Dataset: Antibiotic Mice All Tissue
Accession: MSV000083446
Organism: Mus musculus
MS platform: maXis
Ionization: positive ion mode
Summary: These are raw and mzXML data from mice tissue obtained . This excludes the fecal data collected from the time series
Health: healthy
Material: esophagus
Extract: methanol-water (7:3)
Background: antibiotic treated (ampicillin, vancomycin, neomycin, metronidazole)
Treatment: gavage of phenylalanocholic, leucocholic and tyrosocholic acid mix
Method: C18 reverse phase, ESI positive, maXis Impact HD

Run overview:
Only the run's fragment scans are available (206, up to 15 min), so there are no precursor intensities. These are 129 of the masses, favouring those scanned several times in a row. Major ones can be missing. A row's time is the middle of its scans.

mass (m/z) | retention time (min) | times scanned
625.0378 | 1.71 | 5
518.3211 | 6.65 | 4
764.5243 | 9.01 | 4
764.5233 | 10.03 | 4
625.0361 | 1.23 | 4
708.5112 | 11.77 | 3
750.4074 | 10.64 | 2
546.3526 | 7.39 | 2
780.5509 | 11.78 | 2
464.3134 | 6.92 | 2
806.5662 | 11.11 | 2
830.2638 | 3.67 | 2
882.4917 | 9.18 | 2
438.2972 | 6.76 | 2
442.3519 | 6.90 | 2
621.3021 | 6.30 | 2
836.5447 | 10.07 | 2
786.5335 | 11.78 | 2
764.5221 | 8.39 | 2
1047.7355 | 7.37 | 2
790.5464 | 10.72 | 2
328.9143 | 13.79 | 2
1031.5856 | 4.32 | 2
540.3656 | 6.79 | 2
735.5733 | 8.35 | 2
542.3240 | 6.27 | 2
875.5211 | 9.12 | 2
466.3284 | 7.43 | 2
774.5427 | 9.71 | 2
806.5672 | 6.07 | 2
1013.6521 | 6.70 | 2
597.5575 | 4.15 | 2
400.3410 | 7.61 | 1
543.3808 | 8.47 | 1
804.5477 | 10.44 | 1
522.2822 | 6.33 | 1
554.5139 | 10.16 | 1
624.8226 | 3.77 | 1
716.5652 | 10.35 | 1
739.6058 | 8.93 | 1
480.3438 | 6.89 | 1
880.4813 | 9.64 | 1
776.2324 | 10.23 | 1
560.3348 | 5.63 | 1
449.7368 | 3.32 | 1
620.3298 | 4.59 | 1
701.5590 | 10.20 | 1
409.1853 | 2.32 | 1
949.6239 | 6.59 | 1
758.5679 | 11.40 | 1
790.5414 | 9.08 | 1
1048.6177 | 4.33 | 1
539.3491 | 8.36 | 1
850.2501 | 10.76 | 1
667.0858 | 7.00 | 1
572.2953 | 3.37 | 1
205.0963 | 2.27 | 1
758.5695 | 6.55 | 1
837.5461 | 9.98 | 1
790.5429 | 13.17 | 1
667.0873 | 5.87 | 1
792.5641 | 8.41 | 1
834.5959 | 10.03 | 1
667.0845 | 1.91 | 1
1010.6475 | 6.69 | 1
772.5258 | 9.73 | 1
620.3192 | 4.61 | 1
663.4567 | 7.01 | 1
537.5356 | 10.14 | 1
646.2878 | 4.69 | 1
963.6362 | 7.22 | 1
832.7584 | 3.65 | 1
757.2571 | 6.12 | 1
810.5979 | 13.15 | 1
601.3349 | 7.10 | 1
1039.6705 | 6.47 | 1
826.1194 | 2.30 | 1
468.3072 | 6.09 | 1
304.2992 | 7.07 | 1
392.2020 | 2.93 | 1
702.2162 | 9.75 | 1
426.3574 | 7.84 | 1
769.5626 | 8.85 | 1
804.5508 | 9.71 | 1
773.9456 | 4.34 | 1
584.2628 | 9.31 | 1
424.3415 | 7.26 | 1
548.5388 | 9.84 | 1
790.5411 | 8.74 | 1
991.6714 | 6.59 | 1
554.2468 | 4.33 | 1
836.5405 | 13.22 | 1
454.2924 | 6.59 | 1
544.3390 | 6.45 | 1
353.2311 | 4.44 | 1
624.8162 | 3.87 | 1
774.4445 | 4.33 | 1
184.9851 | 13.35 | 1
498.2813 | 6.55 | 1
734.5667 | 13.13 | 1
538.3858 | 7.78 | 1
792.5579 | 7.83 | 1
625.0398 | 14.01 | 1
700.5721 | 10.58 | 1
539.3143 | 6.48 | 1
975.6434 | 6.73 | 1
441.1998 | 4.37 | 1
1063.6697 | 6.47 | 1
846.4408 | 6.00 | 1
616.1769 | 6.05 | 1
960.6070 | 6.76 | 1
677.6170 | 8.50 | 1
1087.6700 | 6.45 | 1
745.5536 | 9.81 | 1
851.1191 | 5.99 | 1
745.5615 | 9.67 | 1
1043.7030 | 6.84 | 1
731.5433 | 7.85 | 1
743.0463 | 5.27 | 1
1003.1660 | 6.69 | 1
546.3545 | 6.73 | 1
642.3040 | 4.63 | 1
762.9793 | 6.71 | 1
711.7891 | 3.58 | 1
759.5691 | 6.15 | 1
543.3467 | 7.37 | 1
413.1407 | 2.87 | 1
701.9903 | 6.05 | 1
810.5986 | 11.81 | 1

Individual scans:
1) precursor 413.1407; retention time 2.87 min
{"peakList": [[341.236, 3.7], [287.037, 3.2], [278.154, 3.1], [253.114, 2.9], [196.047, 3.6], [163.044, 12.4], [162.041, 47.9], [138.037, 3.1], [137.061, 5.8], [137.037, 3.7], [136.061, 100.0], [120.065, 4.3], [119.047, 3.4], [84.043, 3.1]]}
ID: [M+H]+ of C15H20N6O8. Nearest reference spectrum N6-Threonylcarbamoyladenosine, CC(O)C(NC(=O)Nc1ncnc2c1ncn2C1OC(CO)C(O)C1O)C(=O)O; the fit is partial, so an isomer is as likely.
Peaks: 120.065: C4H10NO3+; 162.041: C6H4N5O+

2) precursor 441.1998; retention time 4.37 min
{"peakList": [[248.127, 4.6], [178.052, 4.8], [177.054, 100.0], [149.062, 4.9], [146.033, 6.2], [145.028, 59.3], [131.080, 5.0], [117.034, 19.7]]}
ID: C24H28N2O6, [M+H]+: Diferuloyl putrescine or an isomer (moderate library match). COc1cc(C=CC(=O)NCCCCNC(=O)C=Cc2ccc(O)c(OC)c2)ccc1O.
Peaks: 117.034: C8H5O+; 145.028: C9H5O2+; 177.054: C10H9O3+; 248.127: C14H18NO3+

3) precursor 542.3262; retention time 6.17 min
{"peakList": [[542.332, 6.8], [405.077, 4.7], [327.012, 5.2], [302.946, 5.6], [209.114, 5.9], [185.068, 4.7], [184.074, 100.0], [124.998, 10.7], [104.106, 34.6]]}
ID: lysophosphatidylcholine; LPC 20:5; C28H48NO7P; [M+H]+. The chain is known only by its carbons and double bonds.
Peaks: 104.106: C5H14NO+

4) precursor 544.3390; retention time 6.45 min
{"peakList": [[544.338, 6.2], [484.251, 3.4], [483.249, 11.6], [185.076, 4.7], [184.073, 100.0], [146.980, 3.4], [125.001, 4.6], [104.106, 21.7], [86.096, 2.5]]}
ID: Likely the lipid LPC 20:4 (C28H50NO7P, [M+H]+). (p = 0.88).
Peaks: 104.106: C5H14NO+; 544.338: precursor

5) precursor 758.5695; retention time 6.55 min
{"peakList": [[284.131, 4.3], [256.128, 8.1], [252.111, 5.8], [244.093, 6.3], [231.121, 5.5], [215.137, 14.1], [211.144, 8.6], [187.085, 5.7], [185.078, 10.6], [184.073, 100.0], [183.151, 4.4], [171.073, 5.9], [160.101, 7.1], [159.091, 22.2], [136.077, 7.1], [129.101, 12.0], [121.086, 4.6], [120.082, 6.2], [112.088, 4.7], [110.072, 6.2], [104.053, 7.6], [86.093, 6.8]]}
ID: Lipid: PC 34:2 (C42H80NO8P, [M+H]+).
Peaks: 120.082: C8H10N+; 121.086: C5H13O3+; 211.144: C9H24O3P+; 244.093: C7H19NO6P+

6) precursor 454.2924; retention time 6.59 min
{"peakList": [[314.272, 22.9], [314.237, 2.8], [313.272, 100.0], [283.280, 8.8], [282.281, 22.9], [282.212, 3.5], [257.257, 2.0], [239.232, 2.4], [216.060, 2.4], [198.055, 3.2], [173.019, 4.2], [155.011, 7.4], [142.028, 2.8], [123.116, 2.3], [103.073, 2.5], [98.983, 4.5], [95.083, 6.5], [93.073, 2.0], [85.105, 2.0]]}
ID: LPE 16:0, C21H44NO7P, [M+H]+; lysophosphatidylethanolamine by its class-specific fragments. Branching and the place of the chain on the backbone are not determined.
Peaks: 155.011: C3H8O5P+; 282.281: C18H36NO+; 313.272: C19H37O3+

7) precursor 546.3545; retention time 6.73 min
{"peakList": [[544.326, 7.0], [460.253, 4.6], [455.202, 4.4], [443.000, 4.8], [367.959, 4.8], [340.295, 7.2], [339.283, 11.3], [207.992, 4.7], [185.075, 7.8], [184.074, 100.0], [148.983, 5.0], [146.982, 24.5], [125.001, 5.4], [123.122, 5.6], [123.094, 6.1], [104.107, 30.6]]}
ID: A weak lead: LPC 20:3, C28H52NO7P, [M+H]+. (p = 0.62).
Peaks: 104.107: C5H14NO+; 125.001: C2H6O4P+

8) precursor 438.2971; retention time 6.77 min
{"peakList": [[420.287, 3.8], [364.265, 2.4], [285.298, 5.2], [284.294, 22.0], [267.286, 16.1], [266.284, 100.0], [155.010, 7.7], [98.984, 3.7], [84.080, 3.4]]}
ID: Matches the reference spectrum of LPE O-16:1: C21H44NO6P, ion [M+H]+.
Peaks: 84.080: C5H10N+; 98.984: H4O4P+; 155.010: C3H8O5P+; 266.284: C18H36N+; 284.294: C18H38NO+; 420.287: C21H43NO5P+ (H2O lost)

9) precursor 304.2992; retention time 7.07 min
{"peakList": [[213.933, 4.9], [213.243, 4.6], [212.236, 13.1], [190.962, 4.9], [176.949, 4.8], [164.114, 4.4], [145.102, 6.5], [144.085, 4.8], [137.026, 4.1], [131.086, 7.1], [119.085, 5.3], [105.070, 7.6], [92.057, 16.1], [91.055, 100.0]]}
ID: [M]+ of C21H38N; probably Benzododecinium, CCCCCCCCCCCC[N+](C)(C)Cc1ccccc1 or a near isomer. (p = 0.72). Likely class: Benzene and substituted derivatives.
Peaks: 91.055: C7H7+; 105.070: C8H9+; 119.085: C9H11+; 131.086: C10H11+; 145.102: C11H13+; 212.236: C14H30N+ (C7H8 lost)

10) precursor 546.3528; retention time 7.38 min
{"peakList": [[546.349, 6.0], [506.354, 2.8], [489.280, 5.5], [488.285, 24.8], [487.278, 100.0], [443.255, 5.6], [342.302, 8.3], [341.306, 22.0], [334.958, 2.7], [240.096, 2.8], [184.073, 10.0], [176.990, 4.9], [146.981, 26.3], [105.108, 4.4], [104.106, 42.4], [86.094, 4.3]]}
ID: Lipid LPC 18:0 (C26H54NO7P, [M+Na]+), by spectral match. The spectrum gives chain length, not branching or attachment site.
Peaks: 104.106: C5H14NO+; 146.981: C2H5NaO4P+; 341.306: C21H41O3+; 443.255: C21H41NaO6P+; 487.278: C23H45NaO7P+ (C3H9N lost); 546.349: precursor

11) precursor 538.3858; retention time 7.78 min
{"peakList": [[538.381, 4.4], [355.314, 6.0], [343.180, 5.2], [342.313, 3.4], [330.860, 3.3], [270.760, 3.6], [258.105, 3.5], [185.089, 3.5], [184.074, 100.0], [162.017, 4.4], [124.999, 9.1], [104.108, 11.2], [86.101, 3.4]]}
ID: Lipid: LPC 19:0 (C27H56NO7P, [M+H]+).
Peaks: 104.108: C5H14NO+; 124.999: C2H6O4P+; 162.017: CH9NO6P+; 538.381: precursor

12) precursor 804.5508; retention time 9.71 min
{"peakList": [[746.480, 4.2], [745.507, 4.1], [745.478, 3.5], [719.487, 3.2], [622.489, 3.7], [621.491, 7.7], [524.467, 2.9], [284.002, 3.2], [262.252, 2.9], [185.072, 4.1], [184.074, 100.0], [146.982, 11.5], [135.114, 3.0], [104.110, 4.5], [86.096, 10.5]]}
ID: Lipid PC 38:7 (C46H78NO8P, [M+H]+); chains and positions are not fixed. (p = 0.93).
Peaks: 86.096: C5H12N+; 746.480: C42H69NO8P+ (C4H10 lost)

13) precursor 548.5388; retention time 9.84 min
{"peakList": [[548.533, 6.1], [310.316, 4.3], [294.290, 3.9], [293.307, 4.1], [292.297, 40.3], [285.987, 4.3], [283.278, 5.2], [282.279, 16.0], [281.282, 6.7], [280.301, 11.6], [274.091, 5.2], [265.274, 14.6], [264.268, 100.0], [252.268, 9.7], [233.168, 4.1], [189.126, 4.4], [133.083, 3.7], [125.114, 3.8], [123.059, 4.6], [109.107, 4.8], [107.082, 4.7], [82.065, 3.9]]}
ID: [M+H-H2O]+ of Cer 36:1;O2, C36H71NO3 (rule-based lipid annotation).
Peaks: 252.268: C17H34N+; 264.268: C18H34N+; 280.301: C19H38N+; 281.282: C19H37O+; 282.279: C18H36NO+

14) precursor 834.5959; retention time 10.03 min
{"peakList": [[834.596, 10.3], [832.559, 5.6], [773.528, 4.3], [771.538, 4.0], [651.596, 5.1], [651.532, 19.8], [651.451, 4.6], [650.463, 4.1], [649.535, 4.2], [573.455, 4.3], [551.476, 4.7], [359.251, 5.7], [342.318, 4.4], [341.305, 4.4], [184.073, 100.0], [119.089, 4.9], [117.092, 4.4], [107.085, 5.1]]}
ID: Level 3: PC 40:6 | C48H84NO8P | [M+H]+. Sum composition; the individual chains are not resolved.
Peaks: 107.085: C8H11+; 117.092: C6H13O2+; 341.305: C21H41O3+; 342.318: C24H40N+; 573.455: C36H61O5+; 834.596: precursor

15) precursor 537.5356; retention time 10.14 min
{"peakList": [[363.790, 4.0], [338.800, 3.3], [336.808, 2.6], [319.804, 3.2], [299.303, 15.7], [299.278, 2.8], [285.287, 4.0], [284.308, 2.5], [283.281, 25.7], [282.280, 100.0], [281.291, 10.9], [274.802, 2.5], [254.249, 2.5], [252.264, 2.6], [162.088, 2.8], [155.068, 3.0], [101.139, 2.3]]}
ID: [M+H]+ of C34H68N2O2; a weak lead is N-[2-(hexadecanoylamino)ethyl]hexadecanamide, CCCCCCCCCCCCCCCC(=O)NCCNC(=O)CCCCCCCCCCCCCCC or something close to it. (p = 0.59). Likely class: Fatty Acyls. This scan alone may not settle the call.
Peaks: 282.280: C18H36NO+; 299.303: C18H39N2O+

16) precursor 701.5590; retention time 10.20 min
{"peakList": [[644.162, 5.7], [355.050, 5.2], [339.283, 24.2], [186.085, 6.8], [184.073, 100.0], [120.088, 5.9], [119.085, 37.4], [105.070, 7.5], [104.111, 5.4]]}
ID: sphingomyelin; SM 34:2;O2; C39H77N2O6P; [M+H]+.
Peaks: 105.070: C8H9+; 119.085: C9H11+

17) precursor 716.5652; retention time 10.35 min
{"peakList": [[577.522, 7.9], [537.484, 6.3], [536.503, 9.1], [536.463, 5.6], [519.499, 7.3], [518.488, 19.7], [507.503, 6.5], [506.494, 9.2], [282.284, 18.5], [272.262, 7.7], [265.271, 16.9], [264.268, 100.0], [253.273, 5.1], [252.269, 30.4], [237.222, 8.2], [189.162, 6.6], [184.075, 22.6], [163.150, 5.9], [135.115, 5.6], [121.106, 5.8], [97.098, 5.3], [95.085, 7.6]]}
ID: A weak lead: HexCer 34:1;O3, C40H77NO9, [M+H]+. (p = 0.70).
Peaks: 95.085: C7H11+; 189.162: C14H21+; 237.222: C16H29O+; 252.269: C17H34N+; 264.268: C18H34N+; 506.494: C33H64NO2+; 518.488: C38H62+•; 536.463: C33H62NO4+; 536.503: C34H66NO3+; 537.484: C34H65O4+; 577.522: C37H69O4+

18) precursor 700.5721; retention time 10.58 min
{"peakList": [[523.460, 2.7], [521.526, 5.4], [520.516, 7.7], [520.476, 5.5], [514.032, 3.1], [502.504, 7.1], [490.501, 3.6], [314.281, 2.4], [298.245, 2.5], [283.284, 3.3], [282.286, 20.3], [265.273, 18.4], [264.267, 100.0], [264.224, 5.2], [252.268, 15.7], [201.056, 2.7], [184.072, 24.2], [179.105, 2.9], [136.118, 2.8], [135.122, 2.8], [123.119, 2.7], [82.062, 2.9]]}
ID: The fragments point to hexosylceramide: HexCer 18:1;O2/16:0, C40H77NO8, [M+H]+.
Peaks: 252.268: C17H34N+; 264.267: C18H34N+; 520.476: C33H62NO3+; 521.526: C35H69O2+

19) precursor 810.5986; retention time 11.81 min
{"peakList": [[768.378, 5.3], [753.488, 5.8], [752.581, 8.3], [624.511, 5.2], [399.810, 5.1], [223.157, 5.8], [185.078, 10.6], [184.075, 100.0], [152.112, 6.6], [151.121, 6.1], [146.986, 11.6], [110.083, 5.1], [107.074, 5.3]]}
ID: Lipid PC 38:4 (C46H84NO8P, [M+H]+); chains and positions are not fixed. (p = 0.92).
Peaks: 624.511: C37H71NO4P+

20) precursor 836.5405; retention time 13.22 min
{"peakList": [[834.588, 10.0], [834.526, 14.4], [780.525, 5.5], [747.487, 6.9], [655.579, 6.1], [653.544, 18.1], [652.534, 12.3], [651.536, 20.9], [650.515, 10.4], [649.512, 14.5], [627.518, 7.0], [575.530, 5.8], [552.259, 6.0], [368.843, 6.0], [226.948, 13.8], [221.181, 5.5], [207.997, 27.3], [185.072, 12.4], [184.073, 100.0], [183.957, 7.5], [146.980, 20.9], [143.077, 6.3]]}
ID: Likely the lipid PS 40:6 (C46H78NO10P, [M+H]+). (p = 0.74).
Peaks: 146.980: C3HNO6+•; 627.518: C37H71O7+

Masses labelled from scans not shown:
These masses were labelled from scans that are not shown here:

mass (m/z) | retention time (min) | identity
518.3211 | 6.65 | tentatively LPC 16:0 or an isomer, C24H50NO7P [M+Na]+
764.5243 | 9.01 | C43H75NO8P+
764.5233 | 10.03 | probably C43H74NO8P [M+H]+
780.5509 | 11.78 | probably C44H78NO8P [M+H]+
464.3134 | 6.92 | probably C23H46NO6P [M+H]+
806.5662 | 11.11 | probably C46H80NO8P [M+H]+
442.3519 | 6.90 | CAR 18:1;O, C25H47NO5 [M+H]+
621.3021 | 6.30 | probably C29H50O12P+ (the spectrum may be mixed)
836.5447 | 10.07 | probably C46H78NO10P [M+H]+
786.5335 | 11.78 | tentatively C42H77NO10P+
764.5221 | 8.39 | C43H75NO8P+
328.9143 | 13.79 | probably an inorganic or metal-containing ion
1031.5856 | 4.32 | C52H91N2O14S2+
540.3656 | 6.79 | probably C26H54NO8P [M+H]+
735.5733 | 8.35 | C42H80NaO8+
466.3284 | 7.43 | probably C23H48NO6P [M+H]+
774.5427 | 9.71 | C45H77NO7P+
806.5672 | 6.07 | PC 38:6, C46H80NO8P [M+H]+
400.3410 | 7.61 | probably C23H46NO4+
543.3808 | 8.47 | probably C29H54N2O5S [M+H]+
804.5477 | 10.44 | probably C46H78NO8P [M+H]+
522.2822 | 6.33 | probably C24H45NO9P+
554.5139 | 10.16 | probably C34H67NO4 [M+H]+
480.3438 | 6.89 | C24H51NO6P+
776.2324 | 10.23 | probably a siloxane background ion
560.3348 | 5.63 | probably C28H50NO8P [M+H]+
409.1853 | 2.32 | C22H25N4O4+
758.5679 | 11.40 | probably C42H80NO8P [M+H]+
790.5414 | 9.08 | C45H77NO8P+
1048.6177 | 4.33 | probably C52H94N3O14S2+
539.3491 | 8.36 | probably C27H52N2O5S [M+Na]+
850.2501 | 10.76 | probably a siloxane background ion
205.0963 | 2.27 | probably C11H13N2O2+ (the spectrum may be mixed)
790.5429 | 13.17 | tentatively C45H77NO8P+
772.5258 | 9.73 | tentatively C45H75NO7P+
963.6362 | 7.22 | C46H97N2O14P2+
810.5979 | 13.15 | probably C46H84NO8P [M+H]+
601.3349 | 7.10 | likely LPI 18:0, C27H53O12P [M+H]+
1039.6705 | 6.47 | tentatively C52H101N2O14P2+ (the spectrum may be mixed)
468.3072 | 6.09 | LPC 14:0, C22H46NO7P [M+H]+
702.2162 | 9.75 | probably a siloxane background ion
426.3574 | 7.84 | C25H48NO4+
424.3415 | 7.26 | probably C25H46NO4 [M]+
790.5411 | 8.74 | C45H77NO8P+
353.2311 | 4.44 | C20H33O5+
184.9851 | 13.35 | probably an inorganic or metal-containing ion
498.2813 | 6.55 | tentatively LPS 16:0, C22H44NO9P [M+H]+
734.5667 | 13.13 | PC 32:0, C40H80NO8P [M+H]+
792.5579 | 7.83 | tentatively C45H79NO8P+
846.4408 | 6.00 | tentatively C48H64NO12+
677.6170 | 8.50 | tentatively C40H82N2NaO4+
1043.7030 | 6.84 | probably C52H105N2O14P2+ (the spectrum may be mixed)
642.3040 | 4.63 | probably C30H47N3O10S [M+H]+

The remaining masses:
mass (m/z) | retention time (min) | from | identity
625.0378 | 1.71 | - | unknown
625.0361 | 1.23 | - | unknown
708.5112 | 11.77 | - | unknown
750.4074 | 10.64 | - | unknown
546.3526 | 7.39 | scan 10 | putatively LPC 18:0, C26H54NO7P [M+Na]+
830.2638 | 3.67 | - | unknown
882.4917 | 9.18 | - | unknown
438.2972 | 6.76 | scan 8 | putatively LPE O-16:1, C21H44NO6P [M+H]+
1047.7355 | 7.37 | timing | probably [2M+H]+ of the molecule that gives 546.3526 (putatively LPC 18:0)
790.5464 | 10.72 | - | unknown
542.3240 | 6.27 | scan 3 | LPC 20:5, C28H48NO7P [M+H]+
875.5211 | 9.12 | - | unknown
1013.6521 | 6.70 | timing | probably [2M+Na]+ of the molecule that gives 518.3211 (tentatively LPC 16:0 or an isomer)
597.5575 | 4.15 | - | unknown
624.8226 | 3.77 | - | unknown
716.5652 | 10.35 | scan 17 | tentatively HexCer 34:1;O3, C40H77NO9 [M+H]+
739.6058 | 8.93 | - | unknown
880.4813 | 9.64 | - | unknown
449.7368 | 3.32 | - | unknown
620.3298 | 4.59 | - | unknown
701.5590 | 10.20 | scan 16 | SM 34:2;O2, C39H77N2O6P [M+H]+
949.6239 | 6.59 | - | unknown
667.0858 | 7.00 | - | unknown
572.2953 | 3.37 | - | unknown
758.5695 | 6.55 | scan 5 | PC 34:2, C42H80NO8P [M+H]+
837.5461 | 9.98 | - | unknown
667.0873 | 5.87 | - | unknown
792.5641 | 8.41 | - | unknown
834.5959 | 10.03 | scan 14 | PC 40:6, C48H84NO8P [M+H]+
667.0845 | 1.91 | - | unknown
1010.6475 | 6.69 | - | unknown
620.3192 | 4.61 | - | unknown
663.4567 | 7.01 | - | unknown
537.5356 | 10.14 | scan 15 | tentatively N-[2-(hexadecanoylamino)ethyl]hexadecanamide or an isomer, C34H68N2O2 [M+H]+, usually a lab contaminant
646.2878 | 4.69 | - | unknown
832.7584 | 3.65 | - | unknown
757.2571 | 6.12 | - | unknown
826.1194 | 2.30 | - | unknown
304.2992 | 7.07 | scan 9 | likely Benzododecinium or an isomer, C21H38N [M]+, usually a lab contaminant
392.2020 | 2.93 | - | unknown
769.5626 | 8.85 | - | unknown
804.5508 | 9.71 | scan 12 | PC 38:7, C46H78NO8P [M+H]+
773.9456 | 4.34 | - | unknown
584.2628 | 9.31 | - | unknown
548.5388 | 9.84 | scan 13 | Cer 36:1;O2, C36H71NO3 [M+H-H2O]+
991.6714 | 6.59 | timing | probably [2M+H]+ of the molecule that gives 518.3211 (tentatively LPC 16:0 or an isomer)
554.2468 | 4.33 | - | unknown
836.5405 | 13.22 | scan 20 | likely PS 40:6, C46H78NO10P [M+H]+
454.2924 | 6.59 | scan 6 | LPE 16:0, C21H44NO7P [M+H]+
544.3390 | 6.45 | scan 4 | likely LPC 20:4, C28H50NO7P [M+H]+
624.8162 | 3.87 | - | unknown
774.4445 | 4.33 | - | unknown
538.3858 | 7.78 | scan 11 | LPC 19:0, C27H56NO7P [M+H]+
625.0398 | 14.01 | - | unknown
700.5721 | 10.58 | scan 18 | HexCer 18:1;O2/16:0, C40H77NO8 [M+H]+
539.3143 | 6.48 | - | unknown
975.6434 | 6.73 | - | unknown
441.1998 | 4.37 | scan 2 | tentatively Diferuloyl putrescine or an isomer, C24H28N2O6 [M+H]+
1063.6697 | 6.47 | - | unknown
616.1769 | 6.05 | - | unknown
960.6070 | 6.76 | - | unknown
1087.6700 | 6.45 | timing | probably [2M+H]+ of the molecule that gives 544.3390 (likely LPC 20:4)
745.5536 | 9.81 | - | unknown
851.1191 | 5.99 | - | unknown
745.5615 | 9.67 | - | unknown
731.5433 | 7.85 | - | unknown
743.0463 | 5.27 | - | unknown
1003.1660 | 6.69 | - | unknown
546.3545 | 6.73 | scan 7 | tentatively LPC 20:3, C28H52NO7P [M+H]+
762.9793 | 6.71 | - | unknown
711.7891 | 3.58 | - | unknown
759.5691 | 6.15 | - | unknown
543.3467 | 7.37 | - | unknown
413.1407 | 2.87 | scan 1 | tentatively N6-Threonylcarbamoyladenosine or an isomer, C15H20N6O8 [M+H]+
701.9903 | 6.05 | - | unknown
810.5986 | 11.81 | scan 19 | PC 38:4, C46H84NO8P [M+H]+

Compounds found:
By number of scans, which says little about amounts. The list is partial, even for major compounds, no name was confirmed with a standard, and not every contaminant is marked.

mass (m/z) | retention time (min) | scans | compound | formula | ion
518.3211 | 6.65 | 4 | tentatively LPC 16:0 or an isomer | C24H50NO7P | [M+Na]+
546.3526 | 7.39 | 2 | putatively LPC 18:0 | C26H54NO7P | [M+Na]+
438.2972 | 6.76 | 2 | putatively LPE O-16:1 | C21H44NO6P | [M+H]+
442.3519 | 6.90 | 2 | CAR 18:1;O | C25H47NO5 | [M+H]+
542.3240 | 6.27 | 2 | LPC 20:5 | C28H48NO7P | [M+H]+
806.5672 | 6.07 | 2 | PC 38:6 | C46H80NO8P | [M+H]+
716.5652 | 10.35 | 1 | tentatively HexCer 34:1;O3 | C40H77NO9 | [M+H]+
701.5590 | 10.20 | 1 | SM 34:2;O2 | C39H77N2O6P | [M+H]+
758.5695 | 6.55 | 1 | PC 34:2 | C42H80NO8P | [M+H]+
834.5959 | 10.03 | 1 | PC 40:6 | C48H84NO8P | [M+H]+
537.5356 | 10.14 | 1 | tentatively N-[2-(hexadecanoylamino)ethyl]hexadecanamide or an isomer, usually a lab contaminant | C34H68N2O2 | [M+H]+
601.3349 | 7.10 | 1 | likely LPI 18:0 | C27H53O12P | [M+H]+
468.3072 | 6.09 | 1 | LPC 14:0 | C22H46NO7P | [M+H]+
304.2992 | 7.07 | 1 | likely Benzododecinium or an isomer, usually a lab contaminant | C21H38N | [M]+
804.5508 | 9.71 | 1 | PC 38:7 | C46H78NO8P | [M+H]+
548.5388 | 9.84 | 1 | Cer 36:1;O2 | C36H71NO3 | [M+H-H2O]+
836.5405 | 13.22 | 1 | likely PS 40:6 | C46H78NO10P | [M+H]+
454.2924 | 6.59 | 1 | LPE 16:0 | C21H44NO7P | [M+H]+
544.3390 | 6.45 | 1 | likely LPC 20:4 | C28H50NO7P | [M+H]+
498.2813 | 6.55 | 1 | tentatively LPS 16:0 | C22H44NO9P | [M+H]+
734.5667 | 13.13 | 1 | PC 32:0 | C40H80NO8P | [M+H]+
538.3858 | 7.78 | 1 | LPC 19:0 | C27H56NO7P | [M+H]+
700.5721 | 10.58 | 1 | HexCer 18:1;O2/16:0 | C40H77NO8 | [M+H]+
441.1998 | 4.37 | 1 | tentatively Diferuloyl putrescine or an isomer | C24H28N2O6 | [M+H]+
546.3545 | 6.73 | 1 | tentatively LPC 20:3 | C28H52NO7P | [M+H]+
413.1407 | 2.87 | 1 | tentatively N6-Threonylcarbamoyladenosine or an isomer | C15H20N6O8 | [M+H]+
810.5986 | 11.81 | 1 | PC 38:4 | C46H84NO8P | [M+H]+